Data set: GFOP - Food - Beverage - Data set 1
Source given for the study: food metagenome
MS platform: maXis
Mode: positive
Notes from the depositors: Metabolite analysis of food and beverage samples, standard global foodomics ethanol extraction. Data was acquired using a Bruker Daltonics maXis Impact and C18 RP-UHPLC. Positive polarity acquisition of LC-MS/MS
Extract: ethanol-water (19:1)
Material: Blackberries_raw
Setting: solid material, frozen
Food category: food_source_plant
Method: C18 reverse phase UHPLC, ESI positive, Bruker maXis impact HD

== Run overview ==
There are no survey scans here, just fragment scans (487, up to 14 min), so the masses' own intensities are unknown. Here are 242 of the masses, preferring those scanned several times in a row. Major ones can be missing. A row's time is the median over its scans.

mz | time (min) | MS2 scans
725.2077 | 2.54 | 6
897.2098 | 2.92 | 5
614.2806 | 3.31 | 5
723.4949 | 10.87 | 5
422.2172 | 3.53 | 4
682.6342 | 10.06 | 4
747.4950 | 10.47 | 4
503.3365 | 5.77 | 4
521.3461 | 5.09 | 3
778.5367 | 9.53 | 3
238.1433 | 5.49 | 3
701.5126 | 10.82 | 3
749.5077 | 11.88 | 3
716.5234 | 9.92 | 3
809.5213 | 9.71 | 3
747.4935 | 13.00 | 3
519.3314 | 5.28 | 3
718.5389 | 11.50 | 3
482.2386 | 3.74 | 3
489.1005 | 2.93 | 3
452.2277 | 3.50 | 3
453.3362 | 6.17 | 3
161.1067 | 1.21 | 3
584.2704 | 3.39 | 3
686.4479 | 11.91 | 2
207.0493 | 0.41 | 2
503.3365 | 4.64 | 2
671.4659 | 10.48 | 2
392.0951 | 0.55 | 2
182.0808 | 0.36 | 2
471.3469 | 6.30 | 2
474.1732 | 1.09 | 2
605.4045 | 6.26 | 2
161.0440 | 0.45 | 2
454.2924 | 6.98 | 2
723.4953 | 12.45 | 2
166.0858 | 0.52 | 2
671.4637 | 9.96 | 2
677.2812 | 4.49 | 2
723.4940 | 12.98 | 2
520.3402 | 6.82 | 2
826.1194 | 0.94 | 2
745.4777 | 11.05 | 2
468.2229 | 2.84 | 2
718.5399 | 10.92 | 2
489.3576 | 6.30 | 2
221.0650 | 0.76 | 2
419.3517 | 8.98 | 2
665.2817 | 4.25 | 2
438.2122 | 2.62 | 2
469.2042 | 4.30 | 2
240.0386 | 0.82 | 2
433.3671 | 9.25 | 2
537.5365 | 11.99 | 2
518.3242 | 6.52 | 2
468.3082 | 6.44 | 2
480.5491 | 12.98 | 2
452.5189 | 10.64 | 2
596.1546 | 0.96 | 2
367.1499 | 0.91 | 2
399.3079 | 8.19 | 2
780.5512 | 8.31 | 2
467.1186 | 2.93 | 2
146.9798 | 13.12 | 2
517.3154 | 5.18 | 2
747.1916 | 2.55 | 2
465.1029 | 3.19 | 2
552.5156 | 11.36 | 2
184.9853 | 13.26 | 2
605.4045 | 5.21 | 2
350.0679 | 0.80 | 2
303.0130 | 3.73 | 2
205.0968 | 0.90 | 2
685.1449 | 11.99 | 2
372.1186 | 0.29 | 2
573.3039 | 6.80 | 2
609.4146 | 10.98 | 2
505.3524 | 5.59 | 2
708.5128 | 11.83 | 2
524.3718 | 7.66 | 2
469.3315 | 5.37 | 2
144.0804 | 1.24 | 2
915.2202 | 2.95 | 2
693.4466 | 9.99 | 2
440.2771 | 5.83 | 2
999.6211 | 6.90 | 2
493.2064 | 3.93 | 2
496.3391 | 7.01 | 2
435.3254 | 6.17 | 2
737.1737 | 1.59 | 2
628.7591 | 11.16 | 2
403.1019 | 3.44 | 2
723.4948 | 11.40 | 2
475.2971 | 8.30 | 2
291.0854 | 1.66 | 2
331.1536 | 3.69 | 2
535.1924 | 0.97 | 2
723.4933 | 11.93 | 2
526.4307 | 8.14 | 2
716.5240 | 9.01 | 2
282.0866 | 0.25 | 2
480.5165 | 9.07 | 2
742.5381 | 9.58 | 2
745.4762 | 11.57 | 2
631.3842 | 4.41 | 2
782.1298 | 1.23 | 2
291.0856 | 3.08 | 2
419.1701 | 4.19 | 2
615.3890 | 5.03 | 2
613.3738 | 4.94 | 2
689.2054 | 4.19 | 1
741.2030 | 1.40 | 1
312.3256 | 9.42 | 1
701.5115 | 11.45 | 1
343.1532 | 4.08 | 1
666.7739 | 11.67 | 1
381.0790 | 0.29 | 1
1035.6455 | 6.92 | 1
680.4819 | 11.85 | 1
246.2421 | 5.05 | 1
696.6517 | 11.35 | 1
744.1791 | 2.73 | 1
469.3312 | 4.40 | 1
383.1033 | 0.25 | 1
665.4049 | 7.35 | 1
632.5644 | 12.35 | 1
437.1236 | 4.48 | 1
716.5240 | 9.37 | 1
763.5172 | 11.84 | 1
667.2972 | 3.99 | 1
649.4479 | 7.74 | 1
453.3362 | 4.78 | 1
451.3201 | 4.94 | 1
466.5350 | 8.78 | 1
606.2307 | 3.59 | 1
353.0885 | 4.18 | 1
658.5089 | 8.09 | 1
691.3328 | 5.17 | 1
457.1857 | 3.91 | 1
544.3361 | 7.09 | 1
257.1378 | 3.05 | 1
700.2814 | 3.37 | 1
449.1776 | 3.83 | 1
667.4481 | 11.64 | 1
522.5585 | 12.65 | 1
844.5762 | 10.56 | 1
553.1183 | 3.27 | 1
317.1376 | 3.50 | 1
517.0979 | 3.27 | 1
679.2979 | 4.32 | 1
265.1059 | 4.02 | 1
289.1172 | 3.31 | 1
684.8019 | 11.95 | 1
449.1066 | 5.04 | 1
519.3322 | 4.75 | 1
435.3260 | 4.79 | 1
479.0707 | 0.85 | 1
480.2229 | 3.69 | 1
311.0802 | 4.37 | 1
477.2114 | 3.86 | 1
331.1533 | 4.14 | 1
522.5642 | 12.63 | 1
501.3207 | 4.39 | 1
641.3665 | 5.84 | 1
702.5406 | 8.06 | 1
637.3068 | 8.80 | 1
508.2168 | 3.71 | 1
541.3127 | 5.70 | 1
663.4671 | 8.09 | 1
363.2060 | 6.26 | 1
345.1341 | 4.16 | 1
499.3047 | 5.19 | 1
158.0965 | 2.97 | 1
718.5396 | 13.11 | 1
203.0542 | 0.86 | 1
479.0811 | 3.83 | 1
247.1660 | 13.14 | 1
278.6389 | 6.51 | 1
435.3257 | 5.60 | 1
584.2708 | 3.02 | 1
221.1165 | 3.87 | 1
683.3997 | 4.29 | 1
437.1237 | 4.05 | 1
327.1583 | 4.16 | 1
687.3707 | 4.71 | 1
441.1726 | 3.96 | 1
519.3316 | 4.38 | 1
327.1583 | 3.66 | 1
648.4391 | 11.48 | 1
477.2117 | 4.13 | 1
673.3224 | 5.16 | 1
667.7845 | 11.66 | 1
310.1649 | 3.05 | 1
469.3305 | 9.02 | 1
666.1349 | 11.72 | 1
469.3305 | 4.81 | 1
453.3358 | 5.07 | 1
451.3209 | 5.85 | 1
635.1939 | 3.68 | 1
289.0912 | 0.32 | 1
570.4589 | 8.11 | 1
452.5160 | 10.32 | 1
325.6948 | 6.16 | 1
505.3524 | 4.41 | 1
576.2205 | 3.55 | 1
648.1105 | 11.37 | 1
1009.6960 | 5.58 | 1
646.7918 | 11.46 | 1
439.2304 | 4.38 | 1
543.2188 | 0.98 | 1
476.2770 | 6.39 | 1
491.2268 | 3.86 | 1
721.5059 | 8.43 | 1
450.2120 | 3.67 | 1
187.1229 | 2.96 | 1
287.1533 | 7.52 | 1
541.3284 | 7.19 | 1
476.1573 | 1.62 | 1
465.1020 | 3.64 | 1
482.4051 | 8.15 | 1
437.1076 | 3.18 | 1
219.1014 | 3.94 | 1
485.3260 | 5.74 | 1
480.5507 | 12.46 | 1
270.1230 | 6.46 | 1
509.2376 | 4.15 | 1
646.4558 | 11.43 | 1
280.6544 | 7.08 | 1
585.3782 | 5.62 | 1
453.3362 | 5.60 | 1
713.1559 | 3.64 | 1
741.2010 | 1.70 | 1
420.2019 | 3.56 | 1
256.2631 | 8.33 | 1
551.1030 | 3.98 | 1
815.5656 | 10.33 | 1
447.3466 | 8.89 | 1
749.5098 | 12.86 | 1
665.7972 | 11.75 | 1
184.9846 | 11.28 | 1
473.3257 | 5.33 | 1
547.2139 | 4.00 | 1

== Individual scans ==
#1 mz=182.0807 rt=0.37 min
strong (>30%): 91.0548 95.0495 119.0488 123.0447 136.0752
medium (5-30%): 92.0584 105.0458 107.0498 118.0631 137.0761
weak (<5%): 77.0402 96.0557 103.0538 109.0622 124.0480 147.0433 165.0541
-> Putatively Tyrosine (C9H11NO3, [M+H]+): NC(Cc1ccc(O)cc1)C(=O)O. Belongs to Organic acids and derivatives > Carboxylic acids and derivatives.
Annotated peaks:
- 165.0541 C9H9O3+
- 147.0433 C9H7O2+
- 136.0752 C8H10NO+ tyrosine immonium
- 123.0447 C7H7O2+
- 119.0488 C8H7O+
- 107.0498 C7H7O+ hydroxybenzyl
- 103.0538 C8H7+
- 95.0495 C6H7O+
- 91.0548 C7H7+ benzyl/tropylium

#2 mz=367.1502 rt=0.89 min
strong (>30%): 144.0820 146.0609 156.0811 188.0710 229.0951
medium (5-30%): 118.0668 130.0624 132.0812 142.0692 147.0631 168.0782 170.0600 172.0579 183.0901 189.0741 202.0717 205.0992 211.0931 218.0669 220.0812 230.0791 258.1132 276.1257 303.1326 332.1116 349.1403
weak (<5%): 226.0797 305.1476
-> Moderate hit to 1-beta-D-Glucopyranosyl-L-tryptophan, NC(Cc1cn(C2OC(CO)C(O)C(O)C2O)c2ccccc12)C(=O)O; C17H22N2O7 as [M+H]+. The formula is firmer than the structure. Compound class: Nucleosides, nucleotides, and analogues / Nucleoside and nucleotide analogues.
Annotated peaks:
- 332.1116 C17H18NO6+
- 303.1326 C16H19N2O4+
- 258.1132 C15H16NO3+
- 229.0951 C10H15NO5+•
- 220.0812 C8H14NO6+
- 218.0669 C8H12NO6+
- 188.0710 C11H10NO2+
- 170.0600 C11H8NO+
- 156.0811 C11H10N+
- 146.0609 C9H8NO+
- 132.0812 C9H10N+

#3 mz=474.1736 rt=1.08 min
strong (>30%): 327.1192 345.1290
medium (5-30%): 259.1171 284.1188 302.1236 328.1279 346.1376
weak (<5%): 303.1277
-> Likely Folinic acid, Nc1nc(=O)c2c([nH]1)NCC(CNc1ccc(C(=O)NC(CCC(=O)O)C(=O)O)cc1)N2C=O (C20H23N7O7, [M+H]+). Estimated probability 0.75. Class: Carboxylic acids and derivatives.
Possible structures for C20H23N7O7 [M+H]+ (probability):
- Folinic acid, Nc1nc(=O)c2c([nH]1)NCC(CNc1ccc(C(=O)NC(CCC(=O)O)C(=O)O)cc1)N2C=O 0.75
- CN1C(=O)c2nc(N)nc(=O)n2CC1CNc1ccc(C(=O)NC(CCC(=O)O)C(=O)O)cc1 0.05
- 10-Formyltetrahydrofolate, Nc1nc2c(c(=O)[nH]1)NC(CN(C=O)c1ccc(C(=O)NC(CCC(=O)O)C(=O)O)cc1)CN2 0.03
- none of these 0.17
Annotated peaks:
- 345.1290 C15H17N6O4+
- 328.1279 C17H18N3O4+

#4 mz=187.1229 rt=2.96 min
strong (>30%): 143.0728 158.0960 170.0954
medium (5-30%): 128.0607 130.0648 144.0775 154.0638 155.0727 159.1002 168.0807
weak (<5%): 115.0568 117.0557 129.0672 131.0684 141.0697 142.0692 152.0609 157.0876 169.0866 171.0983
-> Tentatively Tetrahydroharman, CC1NCCc2c1[nH]c1ccccc21 (C12H14N2, [M+H]+). Estimated probability 0.63.
Possible structures for C12H14N2 [M+H]+ (probability):
- Tetrahydroharman, CC1NCCc2c1[nH]c1ccccc21 0.63
- 1-methyl-2,3,4,5-tetrahydro-1H-pyrido[4,3-b]indole, CC1NCCc2[nH]c3ccccc3c21 0.06
- none of these 0.31
Annotated peaks:
- 170.0954 C12H12N+
- 158.0960 C11H12N+
- 155.0727 C11H9N+•
- 143.0728 C10H9N+•
- 141.0697 C11H9+
- 130.0648 C9H8N+

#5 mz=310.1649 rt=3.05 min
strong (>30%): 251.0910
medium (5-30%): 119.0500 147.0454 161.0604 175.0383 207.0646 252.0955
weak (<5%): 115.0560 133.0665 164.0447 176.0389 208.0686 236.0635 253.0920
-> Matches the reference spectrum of Sinapine. Formula C16H24NO5, ion [M]+, structure O=C(C=Cc1cc(OC)c(O)c(OC)c1)OCC[N+](C)(C)C. (Phenylpropanoids and polyketides > Cinnamic acids and derivatives).
Annotated peaks:
- 251.0910 C13H15O5+
- 207.0646 C11H11O4+
- 119.0500 C8H7O+

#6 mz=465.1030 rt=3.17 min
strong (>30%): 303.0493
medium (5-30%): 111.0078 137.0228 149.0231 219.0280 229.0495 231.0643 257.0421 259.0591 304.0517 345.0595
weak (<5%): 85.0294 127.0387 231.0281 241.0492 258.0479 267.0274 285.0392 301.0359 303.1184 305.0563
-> Formula C21H20O12, ion [M+H]+. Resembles Hyperoside (O=c1c(OC2OC(CO)C(O)C(O)C2O)c(-c2ccc(O)c(O)c2)oc2cc(O)cc(O)c12) but not peak for peak; possibly an isomer. The isomer Isoquercitroside (O=c1c(OC2OC(C(O)CO)C(O)C2O)c(-c2ccc(O)c(O)c2)oc2cc(O)cc(O)c12) fits about as well. Belongs to Phenylpropanoids and polyketides > Flavonoids.
Annotated peaks:
- 303.0493 C15H11O7+
- 285.0392 C15H9O6+
- 229.0495 C13H9O4+
- 137.0228 C7H5O3+

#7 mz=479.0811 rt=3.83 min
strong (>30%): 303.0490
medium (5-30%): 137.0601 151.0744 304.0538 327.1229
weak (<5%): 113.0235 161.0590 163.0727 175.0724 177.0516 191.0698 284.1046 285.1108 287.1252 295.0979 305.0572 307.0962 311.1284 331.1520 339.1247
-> [M+H]+ of C21H18O13; probably Quercetin-3-O-glucuronide, O=C(O)C1OC(Oc2c(-c3ccc(O)c(O)c3)oc3cc(O)cc(O)c3c2=O)C(O)C(O)C1O or a near isomer. Estimated probability 0.79. Class: Flavonoids.
Annotated peaks:
- 303.0490 C15H11O7+
- 191.0698 C11H11O3+
- 151.0744 C9H11O2+
- 137.0601 C8H9O2+

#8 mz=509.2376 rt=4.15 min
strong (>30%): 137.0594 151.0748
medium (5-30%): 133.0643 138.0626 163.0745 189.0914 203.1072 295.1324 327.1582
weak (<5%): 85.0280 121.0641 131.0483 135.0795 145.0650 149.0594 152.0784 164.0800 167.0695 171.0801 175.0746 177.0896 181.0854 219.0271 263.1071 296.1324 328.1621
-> Tentatively COc1cc(CC(CO)C(COC2OC(C)C(O)C(O)C2O)Cc2ccc(O)c(OC)c2)ccc1O or a related isomer (C26H36O10, [M+H]+). Estimated probability 0.52.
Possible structures for C26H36O10 [M+H]+ (probability):
- COc1cc(CC(CO)C(COC2OC(C)C(O)C(O)C2O)Cc2ccc(O)c(OC)c2)ccc1O 0.29
- COc1cc(CC(CO)C(COC2OC(CO)C(O)CC2O)Cc2ccc(O)c(OC)c2)ccc1O 0.03
- none of these 0.68
Annotated peaks:
- 327.1582 C20H23O4+
- 203.1072 C13H15O2+
- 189.0914 C12H13O2+
- 181.0854 C10H13O3+
- 175.0746 C11H11O2+
- 163.0745 C10H11O2+
- 151.0748 C9H11O2+
- 137.0594 C8H9O2+
- 133.0643 C9H9O+
- 131.0483 C9H7O+

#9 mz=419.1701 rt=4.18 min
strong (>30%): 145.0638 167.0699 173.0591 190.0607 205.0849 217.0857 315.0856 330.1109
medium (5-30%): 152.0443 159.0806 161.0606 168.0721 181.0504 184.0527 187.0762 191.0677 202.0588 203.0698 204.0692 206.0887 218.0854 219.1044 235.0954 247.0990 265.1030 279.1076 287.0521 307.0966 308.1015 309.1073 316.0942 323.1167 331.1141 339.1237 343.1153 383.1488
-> C22H26O8, [M+H]+: syringaresinol or an isomer (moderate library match). c1(O)c(OC)cc(C2OCC3C(c4cc(OC)c(O)c(OC)c4)OCC23)cc1OC. Belongs to Lignans, neolignans and related compounds > Furanoid lignans.
Annotated peaks:
- 383.1488 C22H23O6+
- 330.1109 C18H18O6+•
- 316.0942 C17H16O6+•
- 315.0856 C17H15O6+
- 307.0966 C19H15O4+
- 235.0954 C13H15O4+
- 217.0857 C13H13O3+
- 205.0849 C12H13O3+
- 203.0698 C12H11O3+
- 187.0762 C12H11O2+
- 173.0591 C11H9O2+
- 167.0699 C9H11O3+
- 161.0606 C10H9O2+
- 159.0806 C11H11O+
- 145.0638 C10H9O+

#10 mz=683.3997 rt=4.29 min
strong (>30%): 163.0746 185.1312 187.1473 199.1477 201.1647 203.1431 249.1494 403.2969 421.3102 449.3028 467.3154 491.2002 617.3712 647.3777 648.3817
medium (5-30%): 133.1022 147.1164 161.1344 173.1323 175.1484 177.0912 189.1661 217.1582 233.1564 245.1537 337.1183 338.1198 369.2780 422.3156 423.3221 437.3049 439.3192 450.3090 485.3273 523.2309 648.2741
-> [M+H]+ of C36H58O12; probably CC1(C)CCC2(C(=O)OC3OC(CO)C(O)C(O)C3O)CCC3(C)C(=CCC4C5(C)CC(O)C(O)C(C)(CO)C5C(O)CC43C)C2C1O or a near isomer. Estimated probability 0.74.
Annotated peaks:
- 647.3777 C36H55O10+
- 617.3712 C35H53O9+
- 485.3273 C30H45O5+
- 439.3192 C29H43O3+
- 369.2780 C25H37O2+
- 249.1494 C15H21O3+
- 245.1537 C16H21O2+
- 217.1582 C15H21O+
- 203.1431 C14H19O+
- 201.1647 C15H21+
- 199.1477 C15H19+
- 187.1473 C14H19+
- 185.1312 C14H17+
- 177.0912 C11H13O2+
- 175.1484 C13H19+
- 173.1323 C13H17+
- 163.0746 C10H11O2+
- 147.1164 C11H15+

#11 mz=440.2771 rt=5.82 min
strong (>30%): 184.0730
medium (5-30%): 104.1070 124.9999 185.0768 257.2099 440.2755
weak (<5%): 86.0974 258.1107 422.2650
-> LPC 12:0, C20H42NO7P, [M+H]+; lysophosphatidylcholine by its class-specific fragments.
Annotated peaks:
- 440.2755 C20H43NO7P+ precursor
- 257.2099 C15H29O3+
- 184.0730 C5H15NO4P+
- 124.9999 C2H6O4P+
- 104.1070 C5H14NO+

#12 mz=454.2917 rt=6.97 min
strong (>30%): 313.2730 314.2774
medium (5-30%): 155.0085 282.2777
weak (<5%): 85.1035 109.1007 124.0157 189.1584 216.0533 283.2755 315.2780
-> Fragments are those of a lysophosphatidylethanolamine. Mass fits LPE 16:0, C21H44NO7P, as [M+H]+. Branching and the place of the chain on the backbone are not determined.
Annotated peaks:
- 313.2730 C19H37O3+
- 282.2777 C18H36NO+

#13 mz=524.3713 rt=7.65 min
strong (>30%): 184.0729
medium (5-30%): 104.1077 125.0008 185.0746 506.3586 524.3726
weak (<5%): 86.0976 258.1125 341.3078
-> Lipid: LPC 18:0 (C26H54NO7P, [M+H]+). Branching and the place of the chain on the backbone are not determined.
Annotated peaks:
- 524.3726 C26H55NO7P+ precursor
- 506.3586 C26H53NO6P+
- 184.0729 C5H15NO4P+
- 104.1077 C5H14NO+

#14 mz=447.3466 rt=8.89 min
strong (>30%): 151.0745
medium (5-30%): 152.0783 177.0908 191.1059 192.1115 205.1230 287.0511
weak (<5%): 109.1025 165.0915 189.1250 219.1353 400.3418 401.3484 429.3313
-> Tentatively 13'-Carboxy-gamma-tocopherol, Cc1c(O)cc2c(c1C)OC(C)(CCCC(C)CCCC(C)CCCC(C)C(=O)O)CC2 or a related isomer (C28H46O4, [M+H]+). Estimated probability 0.53. Class: Prenol lipids.
Annotated peaks:
- 205.1230 C13H17O2+
- 191.1059 C12H15O2+
- 177.0908 C11H13O2+
- 151.0745 C9H11O2+

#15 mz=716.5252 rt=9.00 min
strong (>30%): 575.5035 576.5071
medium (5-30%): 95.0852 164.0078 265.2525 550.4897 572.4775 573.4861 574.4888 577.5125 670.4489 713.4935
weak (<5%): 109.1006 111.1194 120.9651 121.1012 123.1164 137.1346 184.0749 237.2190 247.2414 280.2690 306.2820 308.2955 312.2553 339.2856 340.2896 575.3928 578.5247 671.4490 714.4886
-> Lipid: PE 34:2 (C39H74NO8P, [M+H]+).
Annotated peaks:
- 575.5035 C37H67O4+
- 573.4861 C37H65O4+
- 572.4775 C33H67NO4P+
- 308.2955 C20H38NO+
- 265.2525 C18H33O+
- 95.0852 C7H11+

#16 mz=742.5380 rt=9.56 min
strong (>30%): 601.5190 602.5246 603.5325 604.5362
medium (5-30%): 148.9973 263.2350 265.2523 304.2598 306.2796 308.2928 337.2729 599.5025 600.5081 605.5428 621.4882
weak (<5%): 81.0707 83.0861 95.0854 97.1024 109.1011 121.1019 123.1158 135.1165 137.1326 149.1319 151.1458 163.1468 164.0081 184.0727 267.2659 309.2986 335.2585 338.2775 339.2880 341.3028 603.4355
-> PE 36:3, C41H76NO8P, [M+H]+; phosphatidylethanolamine by its class-specific fragments.
Annotated peaks:
- 603.5325 C39H71O4+
- 602.5246 C35H73NO4P+
- 601.5190 C39H69O4+
- 599.5025 C39H67O4+
- 339.2880 C21H39O3+
- 337.2729 C21H37O3+
- 308.2928 C20H38NO+
- 306.2796 C20H36NO+
- 265.2523 C18H33O+
- 135.1165 C10H15+
- 123.1158 C9H15+
- 121.1019 C9H13+
- 109.1011 C8H13+
- 95.0854 C7H11+
- 81.0707 C6H9+

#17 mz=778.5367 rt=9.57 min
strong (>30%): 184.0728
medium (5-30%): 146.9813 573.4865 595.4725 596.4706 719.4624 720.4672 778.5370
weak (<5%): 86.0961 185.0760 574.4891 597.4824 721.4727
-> [M+H]+ of PC 36:6, C44H76NO8P. Estimated probability 0.99.
Annotated peaks:
- 778.5370 C44H77NO8P+ precursor
- 719.4624 C41H68O8P+
- 573.4865 C37H65O4+
- 184.0728 C5H15NO4P+

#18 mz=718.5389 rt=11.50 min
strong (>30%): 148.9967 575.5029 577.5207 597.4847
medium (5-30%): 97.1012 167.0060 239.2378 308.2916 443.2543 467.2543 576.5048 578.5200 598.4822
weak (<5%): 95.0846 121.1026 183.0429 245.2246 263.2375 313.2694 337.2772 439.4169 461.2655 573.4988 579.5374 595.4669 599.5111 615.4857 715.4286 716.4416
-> [M+H]+ of PE 34:1, C39H76NO8P (rule-based lipid annotation).
Annotated peaks:
- 597.4847 C32H70O7P+
- 577.5207 C37H69O4+
- 575.5029 C37H67O4+
- 263.2375 C18H31O+
- 239.2378 C16H31O+
- 97.1012 C7H13+
- 95.0846 C7H11+

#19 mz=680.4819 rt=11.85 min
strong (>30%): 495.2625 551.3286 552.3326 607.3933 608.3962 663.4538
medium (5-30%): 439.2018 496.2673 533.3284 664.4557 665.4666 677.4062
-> Likely Tris(2,4-di-tert-butylphenyl)phosphate, CC(C)(C)c1ccc(OP(=O)(Oc2ccc(C(C)(C)C)cc2C(C)(C)C)Oc2ccc(C(C)(C)C)cc2C(C)(C)C)c(C(C)(C)C)c1 (C42H63O4P, [M+NH4]+). Estimated probability 0.80. Class: Organic phosphoric acids and derivatives.
Possible structures for C42H63O4P [M+NH4]+ (probability):
- Tris(2,4-di-tert-butylphenyl)phosphate, CC(C)(C)c1ccc(OP(=O)(Oc2ccc(C(C)(C)C)cc2C(C)(C)C)Oc2ccc(C(C)(C)C)cc2C(C)(C)C)c(C(C)(C)C)c1 0.80
- none of these 0.20
Annotated peaks:
- 663.4538 C42H64O4P+
- 607.3933 C38H56O4P+
- 552.3326 C34H49O4P+•
- 551.3286 C34H48O4P+
- 495.2625 C30H40O4P+
- 439.2018 C26H32O4P+

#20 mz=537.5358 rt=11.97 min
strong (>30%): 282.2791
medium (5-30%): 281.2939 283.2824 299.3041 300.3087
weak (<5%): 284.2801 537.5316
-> Tentatively N-[2-(hexadecanoylamino)ethyl]hexadecanamide, CCCCCCCCCCCCCCCC(=O)NCCNC(=O)CCCCCCCCCCCCCCC or a related isomer (C34H68N2O2, [M+H]+). Estimated probability 0.68. Class: Fatty Acyls.
Annotated peaks:
- 537.5316 C34H69N2O2+ precursor
- 299.3041 C18H39N2O+
- 282.2791 C18H36NO+
- 281.2939 C18H37N2+

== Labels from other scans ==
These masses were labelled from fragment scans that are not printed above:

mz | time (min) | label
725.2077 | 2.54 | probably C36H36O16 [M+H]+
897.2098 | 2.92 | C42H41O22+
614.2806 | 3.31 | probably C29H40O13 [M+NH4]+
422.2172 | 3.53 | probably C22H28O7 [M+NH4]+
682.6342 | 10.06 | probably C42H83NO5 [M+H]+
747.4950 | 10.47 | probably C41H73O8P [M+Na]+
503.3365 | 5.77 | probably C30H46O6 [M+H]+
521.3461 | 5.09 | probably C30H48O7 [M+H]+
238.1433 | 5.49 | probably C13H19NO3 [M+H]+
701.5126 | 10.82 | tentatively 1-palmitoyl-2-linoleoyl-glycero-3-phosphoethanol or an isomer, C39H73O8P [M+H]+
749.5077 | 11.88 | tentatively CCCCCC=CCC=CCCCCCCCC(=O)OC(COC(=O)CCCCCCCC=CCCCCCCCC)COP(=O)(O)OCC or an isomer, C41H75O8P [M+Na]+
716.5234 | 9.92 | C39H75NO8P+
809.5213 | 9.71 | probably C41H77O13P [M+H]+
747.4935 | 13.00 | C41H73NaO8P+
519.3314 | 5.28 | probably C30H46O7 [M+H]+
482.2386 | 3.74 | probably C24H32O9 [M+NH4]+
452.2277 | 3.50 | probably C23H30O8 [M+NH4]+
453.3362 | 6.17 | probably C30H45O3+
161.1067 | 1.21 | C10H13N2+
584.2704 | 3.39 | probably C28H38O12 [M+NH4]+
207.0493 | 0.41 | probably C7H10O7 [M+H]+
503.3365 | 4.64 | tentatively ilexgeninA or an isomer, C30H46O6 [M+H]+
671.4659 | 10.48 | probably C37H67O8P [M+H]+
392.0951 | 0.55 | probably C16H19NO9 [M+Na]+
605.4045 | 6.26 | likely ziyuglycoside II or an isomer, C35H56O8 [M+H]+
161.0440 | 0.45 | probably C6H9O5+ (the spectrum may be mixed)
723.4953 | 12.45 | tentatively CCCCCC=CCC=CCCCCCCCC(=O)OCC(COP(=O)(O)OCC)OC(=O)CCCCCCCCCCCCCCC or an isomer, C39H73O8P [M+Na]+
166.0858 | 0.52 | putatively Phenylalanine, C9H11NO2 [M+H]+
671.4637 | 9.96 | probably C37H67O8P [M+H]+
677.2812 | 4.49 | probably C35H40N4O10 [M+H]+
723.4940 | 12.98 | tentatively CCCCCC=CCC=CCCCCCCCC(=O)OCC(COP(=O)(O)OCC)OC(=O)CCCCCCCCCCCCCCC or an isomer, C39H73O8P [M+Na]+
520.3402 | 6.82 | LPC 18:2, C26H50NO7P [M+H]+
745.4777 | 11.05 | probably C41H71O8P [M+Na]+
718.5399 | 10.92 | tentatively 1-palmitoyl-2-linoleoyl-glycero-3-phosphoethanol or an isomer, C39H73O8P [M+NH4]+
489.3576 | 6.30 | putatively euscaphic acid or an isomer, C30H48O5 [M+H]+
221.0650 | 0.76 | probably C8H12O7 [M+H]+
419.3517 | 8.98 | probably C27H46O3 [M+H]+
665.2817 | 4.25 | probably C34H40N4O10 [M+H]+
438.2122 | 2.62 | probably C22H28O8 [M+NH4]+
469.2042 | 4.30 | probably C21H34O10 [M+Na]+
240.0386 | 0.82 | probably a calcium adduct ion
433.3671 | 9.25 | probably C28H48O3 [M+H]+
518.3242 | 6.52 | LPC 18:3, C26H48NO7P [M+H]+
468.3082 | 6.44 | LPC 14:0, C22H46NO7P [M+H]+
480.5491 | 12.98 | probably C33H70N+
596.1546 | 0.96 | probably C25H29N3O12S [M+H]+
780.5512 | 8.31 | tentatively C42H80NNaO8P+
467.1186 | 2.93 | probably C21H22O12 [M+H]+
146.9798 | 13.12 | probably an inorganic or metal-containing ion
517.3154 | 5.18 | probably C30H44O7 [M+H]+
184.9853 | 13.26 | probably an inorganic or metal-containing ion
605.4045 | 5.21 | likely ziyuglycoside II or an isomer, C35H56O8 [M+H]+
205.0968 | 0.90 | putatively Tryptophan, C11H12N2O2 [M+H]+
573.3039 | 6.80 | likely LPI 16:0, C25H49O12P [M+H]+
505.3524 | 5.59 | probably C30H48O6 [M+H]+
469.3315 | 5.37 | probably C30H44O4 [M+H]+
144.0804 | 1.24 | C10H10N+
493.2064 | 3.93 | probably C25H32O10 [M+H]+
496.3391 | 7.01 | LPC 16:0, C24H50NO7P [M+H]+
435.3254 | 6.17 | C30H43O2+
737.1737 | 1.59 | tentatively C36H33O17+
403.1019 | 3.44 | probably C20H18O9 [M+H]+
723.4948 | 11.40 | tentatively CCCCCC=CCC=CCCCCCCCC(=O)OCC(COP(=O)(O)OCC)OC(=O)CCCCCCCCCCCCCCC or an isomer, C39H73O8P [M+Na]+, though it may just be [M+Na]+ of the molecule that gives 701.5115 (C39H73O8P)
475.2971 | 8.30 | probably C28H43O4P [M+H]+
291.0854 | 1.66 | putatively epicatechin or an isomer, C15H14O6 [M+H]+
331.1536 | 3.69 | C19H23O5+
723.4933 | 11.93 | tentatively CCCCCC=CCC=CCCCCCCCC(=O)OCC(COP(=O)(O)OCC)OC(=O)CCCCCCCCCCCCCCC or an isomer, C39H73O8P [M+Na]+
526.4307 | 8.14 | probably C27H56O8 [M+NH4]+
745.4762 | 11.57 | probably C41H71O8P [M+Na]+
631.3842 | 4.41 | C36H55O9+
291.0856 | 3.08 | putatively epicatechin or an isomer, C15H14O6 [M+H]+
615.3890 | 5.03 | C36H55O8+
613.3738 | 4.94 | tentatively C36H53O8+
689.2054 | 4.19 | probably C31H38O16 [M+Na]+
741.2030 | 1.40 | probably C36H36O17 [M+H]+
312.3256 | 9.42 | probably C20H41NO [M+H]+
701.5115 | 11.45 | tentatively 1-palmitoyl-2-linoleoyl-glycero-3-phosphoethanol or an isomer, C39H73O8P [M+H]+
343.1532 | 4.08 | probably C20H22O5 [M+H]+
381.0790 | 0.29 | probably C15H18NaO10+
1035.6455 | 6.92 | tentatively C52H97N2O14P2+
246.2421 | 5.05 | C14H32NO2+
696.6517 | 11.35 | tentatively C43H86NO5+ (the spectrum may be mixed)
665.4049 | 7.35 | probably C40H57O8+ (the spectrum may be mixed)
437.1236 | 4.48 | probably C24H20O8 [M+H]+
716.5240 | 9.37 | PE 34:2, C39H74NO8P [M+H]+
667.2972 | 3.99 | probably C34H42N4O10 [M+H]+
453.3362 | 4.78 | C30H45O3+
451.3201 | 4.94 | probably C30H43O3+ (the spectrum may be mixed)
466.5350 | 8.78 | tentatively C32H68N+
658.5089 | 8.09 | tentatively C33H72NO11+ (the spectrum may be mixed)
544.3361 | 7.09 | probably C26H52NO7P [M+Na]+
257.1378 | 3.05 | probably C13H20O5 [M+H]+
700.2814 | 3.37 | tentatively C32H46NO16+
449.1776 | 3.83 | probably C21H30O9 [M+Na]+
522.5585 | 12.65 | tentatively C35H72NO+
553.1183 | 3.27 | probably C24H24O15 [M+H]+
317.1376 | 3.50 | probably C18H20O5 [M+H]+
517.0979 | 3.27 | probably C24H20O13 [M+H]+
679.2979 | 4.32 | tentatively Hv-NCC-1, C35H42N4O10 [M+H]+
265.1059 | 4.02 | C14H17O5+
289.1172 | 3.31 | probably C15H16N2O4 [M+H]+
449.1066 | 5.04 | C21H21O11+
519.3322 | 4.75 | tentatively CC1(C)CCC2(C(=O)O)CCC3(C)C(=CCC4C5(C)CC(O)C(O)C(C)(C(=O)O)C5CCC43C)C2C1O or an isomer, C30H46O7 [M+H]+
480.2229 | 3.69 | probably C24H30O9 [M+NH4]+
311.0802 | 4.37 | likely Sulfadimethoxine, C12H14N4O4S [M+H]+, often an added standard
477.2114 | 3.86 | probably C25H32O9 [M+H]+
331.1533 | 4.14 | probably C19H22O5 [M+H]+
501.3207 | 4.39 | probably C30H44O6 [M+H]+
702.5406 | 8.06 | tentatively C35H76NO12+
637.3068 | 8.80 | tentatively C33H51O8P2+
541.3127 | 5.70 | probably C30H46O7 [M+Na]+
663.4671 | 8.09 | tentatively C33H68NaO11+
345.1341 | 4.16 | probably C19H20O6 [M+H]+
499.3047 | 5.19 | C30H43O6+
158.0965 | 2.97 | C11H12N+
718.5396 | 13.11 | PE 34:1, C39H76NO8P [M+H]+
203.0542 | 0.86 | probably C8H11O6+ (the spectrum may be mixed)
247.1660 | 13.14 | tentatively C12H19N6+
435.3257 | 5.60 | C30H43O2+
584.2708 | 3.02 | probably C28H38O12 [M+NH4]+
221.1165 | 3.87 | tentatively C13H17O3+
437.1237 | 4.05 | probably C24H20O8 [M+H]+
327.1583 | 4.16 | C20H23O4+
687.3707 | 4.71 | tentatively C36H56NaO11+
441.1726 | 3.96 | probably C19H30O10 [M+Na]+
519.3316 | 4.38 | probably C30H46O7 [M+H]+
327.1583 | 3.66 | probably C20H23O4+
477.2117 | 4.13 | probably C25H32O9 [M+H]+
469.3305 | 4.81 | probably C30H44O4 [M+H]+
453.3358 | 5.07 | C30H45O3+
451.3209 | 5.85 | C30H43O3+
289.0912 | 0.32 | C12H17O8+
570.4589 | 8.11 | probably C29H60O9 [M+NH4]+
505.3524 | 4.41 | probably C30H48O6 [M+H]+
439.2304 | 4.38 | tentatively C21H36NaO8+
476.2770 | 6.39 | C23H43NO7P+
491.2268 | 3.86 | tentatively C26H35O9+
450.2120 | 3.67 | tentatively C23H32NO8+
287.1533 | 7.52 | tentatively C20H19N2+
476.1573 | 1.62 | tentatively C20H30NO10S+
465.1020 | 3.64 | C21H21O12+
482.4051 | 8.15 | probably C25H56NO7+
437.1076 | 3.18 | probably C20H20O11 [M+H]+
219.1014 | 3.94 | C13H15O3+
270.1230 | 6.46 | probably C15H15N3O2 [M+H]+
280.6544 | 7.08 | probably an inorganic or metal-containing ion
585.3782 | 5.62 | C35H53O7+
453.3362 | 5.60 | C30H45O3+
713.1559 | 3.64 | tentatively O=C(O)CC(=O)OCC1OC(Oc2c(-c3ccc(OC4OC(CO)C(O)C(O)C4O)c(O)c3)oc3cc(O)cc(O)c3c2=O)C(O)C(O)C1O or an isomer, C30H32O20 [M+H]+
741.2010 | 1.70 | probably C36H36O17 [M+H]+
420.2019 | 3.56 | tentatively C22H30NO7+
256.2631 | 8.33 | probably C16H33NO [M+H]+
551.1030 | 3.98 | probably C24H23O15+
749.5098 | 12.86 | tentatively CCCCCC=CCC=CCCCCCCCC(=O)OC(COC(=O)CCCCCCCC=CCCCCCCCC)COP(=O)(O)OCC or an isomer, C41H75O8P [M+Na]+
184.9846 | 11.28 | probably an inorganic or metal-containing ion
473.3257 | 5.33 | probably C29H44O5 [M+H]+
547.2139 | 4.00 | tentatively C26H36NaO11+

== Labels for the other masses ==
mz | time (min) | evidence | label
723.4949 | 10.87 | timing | probably [M+Na]+ of the molecule that gives 701.5126 (C39H73O8P)
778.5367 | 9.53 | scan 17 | PC 36:6, C44H76NO8P [M+H]+
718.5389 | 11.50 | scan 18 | PE 34:1, C39H76NO8P [M+H]+
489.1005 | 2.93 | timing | probably [M+Na]+ of the molecule that gives 467.1186 (C21H22O12)
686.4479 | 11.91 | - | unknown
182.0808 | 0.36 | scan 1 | putatively Tyrosine, C9H11NO3 [M+H]+
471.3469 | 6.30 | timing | probably [M+H-H2O]+ of the molecule that gives 489.3576 (putatively euscaphic acid or an isomer)
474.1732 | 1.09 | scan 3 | likely Folinic acid, C20H23N7O7 [M+H]+
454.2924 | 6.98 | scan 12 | LPE 16:0, C21H44NO7P [M+H]+
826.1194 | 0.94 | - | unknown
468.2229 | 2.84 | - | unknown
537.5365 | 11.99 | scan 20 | tentatively N-[2-(hexadecanoylamino)ethyl]hexadecanamide or an isomer, C34H68N2O2 [M+H]+, usually a lab contaminant
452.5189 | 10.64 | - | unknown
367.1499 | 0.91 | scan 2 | tentatively 1-beta-D-Glucopyranosyl-L-tryptophan or an isomer, C17H22N2O7 [M+H]+
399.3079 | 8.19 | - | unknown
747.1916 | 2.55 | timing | probably [M+Na]+ of the molecule that gives 725.2077 (C36H36O16)
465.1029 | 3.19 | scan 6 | tentatively Hyperoside or an isomer, C21H20O12 [M+H]+
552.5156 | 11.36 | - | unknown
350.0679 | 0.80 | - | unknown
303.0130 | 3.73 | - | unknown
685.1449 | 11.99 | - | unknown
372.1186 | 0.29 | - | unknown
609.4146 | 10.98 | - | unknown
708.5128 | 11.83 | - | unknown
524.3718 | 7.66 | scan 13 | LPC 18:0, C26H54NO7P [M+H]+
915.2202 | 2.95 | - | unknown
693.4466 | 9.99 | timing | probably [M+Na]+ of the molecule that gives 671.4637 (C37H67O8P)
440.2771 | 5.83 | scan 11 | LPC 12:0, C20H42NO7P [M+H]+
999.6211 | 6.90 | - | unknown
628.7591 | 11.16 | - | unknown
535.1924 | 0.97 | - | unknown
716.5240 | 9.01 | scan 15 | PE 34:2, C39H74NO8P [M+H]+
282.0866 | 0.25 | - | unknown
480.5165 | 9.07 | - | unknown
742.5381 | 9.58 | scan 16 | PE 36:3, C41H76NO8P [M+H]+
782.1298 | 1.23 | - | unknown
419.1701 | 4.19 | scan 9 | tentatively syringaresinol or an isomer, C22H26O8 [M+H]+
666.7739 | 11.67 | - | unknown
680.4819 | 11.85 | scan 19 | likely Tris(2,4-di-tert-butylphenyl)phosphate, C42H63O4P [M+NH4]+, usually a lab contaminant
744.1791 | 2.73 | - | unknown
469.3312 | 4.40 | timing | probably [M+H-2H2O]+ of the molecule that gives 505.3524 (C30H48O6)
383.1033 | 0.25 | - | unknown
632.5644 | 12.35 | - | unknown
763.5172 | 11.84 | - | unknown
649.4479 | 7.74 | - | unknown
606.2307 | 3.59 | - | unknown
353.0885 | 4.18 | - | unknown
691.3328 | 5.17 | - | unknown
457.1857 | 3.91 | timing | probably [M+H-2H2O]+ of the molecule that gives 493.2064 (C25H32O10)
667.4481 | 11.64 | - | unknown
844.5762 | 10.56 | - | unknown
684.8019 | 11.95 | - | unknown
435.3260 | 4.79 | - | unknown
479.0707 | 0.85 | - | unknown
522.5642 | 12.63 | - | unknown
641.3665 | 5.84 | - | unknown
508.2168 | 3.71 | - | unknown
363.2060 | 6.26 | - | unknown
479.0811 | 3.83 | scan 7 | likely Quercetin-3-O-glucuronide or an isomer, C21H18O13 [M+H]+
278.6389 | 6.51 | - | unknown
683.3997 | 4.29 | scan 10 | likely CC1(C)CCC2(C(=O)OC3OC(CO)C(O)C(O)C3O)CCC3(C)C(=CCC4C5(C)CC(O)C(O)C(C)(CO)C5C(O)CC43C)C2C1O or an isomer, C36H58O12 [M+H]+
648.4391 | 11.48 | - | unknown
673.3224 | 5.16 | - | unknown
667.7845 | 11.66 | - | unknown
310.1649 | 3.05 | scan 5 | putatively Sinapine, C16H24NO5 [M]+
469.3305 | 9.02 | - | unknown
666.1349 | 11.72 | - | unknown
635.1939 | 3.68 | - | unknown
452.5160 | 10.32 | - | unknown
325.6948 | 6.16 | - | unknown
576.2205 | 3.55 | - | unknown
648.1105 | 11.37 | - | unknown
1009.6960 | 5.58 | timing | probably [2M+H]+ of the molecule that gives 505.3524 (C30H48O6)
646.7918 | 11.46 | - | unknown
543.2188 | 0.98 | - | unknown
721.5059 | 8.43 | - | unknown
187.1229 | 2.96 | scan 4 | tentatively Tetrahydroharman, C12H14N2 [M+H]+
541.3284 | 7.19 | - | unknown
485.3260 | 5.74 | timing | probably [M+H-H2O]+ of the molecule that gives 503.3365 (C30H46O6)
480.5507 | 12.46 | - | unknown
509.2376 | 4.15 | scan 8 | tentatively COc1cc(CC(CO)C(COC2OC(C)C(O)C(O)C2O)Cc2ccc(O)c(OC)c2)ccc1O or an isomer, C26H36O10 [M+H]+
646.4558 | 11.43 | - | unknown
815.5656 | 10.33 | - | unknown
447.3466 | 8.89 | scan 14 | tentatively 13'-Carboxy-gamma-tocopherol or an isomer, C28H46O4 [M+H]+
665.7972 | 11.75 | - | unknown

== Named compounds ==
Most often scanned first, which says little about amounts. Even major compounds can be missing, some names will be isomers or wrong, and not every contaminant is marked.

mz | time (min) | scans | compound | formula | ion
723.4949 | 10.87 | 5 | tentatively 1-palmitoyl-2-linoleoyl-glycero-3-phosphoethanol or an isomer | C39H73O8P | probably [M+Na]+
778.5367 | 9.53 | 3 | PC 36:6 | C44H76NO8P | [M+H]+
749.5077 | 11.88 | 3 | tentatively CCCCCC=CCC=CCCCCCCCC(=O)OC(COC(=O)CCCCCCCC=CCCCCCCCC)COP(=O)(O)OCC or an isomer | C41H75O8P | [M+Na]+
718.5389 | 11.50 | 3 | PE 34:1 | C39H76NO8P | [M+H]+
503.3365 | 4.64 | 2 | tentatively ilexgeninA or an isomer | C30H46O6 | [M+H]+
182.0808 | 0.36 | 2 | putatively Tyrosine | C9H11NO3 | [M+H]+
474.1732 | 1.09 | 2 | likely Folinic acid | C20H23N7O7 | [M+H]+
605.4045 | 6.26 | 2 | likely ziyuglycoside II or an isomer | C35H56O8 | [M+H]+
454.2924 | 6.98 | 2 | LPE 16:0 | C21H44NO7P | [M+H]+
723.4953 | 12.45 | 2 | tentatively CCCCCC=CCC=CCCCCCCCC(=O)OCC(COP(=O)(O)OCC)OC(=O)CCCCCCCCCCCCCCC or an isomer | C39H73O8P | [M+Na]+
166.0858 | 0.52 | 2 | putatively Phenylalanine | C9H11NO2 | [M+H]+
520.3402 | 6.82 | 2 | LPC 18:2 | C26H50NO7P | [M+H]+
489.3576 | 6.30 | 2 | putatively euscaphic acid or an isomer | C30H48O5 | [M+H]+
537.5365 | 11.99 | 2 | tentatively N-[2-(hexadecanoylamino)ethyl]hexadecanamide or an isomer, usually a lab contaminant | C34H68N2O2 | [M+H]+
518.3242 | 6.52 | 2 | LPC 18:3 | C26H48NO7P | [M+H]+
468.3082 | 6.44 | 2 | LPC 14:0 | C22H46NO7P | [M+H]+
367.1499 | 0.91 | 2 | tentatively 1-beta-D-Glucopyranosyl-L-tryptophan or an isomer | C17H22N2O7 | [M+H]+
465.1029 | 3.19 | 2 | tentatively Hyperoside or an isomer | C21H20O12 | [M+H]+
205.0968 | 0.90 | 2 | putatively Tryptophan | C11H12N2O2 | [M+H]+
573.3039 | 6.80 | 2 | likely LPI 16:0 | C25H49O12P | [M+H]+
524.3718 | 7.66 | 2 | LPC 18:0 | C26H54NO7P | [M+H]+
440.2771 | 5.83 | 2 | LPC 12:0 | C20H42NO7P | [M+H]+
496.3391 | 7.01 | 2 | LPC 16:0 | C24H50NO7P | [M+H]+
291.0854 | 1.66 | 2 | putatively epicatechin or an isomer | C15H14O6 | [M+H]+
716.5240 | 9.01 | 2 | PE 34:2 | C39H74NO8P | [M+H]+
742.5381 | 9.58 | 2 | PE 36:3 | C41H76NO8P | [M+H]+
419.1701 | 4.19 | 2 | tentatively syringaresinol or an isomer | C22H26O8 | [M+H]+
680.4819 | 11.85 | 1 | likely Tris(2,4-di-tert-butylphenyl)phosphate, usually a lab contaminant | C42H63O4P | [M+NH4]+
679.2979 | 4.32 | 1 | tentatively Hv-NCC-1 | C35H42N4O10 | [M+H]+
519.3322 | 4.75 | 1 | tentatively CC1(C)CCC2(C(=O)O)CCC3(C)C(=CCC4C5(C)CC(O)C(O)C(C)(C(=O)O)C5CCC43C)C2C1O or an isomer | C30H46O7 | [M+H]+
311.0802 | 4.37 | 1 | likely Sulfadimethoxine, often an added standard | C12H14N4O4S | [M+H]+
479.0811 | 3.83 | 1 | likely Quercetin-3-O-glucuronide or an isomer | C21H18O13 | [M+H]+
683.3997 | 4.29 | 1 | likely CC1(C)CCC2(C(=O)OC3OC(CO)C(O)C(O)C3O)CCC3(C)C(=CCC4C5(C)CC(O)C(O)C(C)(CO)C5C(O)CC43C)C2C1O or an isomer | C36H58O12 | [M+H]+
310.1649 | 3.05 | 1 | putatively Sinapine | C16H24NO5 | [M]+
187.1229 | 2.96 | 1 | tentatively Tetrahydroharman | C12H14N2 | [M+H]+
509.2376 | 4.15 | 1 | tentatively COc1cc(CC(CO)C(COC2OC(C)C(O)C(O)C2O)Cc2ccc(O)c(OC)c2)ccc1O or an isomer | C26H36O10 | [M+H]+
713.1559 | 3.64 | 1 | tentatively O=C(O)CC(=O)OCC1OC(Oc2c(-c3ccc(OC4OC(CO)C(O)C(O)C4O)c(O)c3)oc3cc(O)cc(O)c3c2=O)C(O)C(O)C1O or an isomer | C30H32O20 | [M+H]+
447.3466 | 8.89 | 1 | tentatively 13'-Carboxy-gamma-tocopherol or an isomer | C28H46O4 | [M+H]+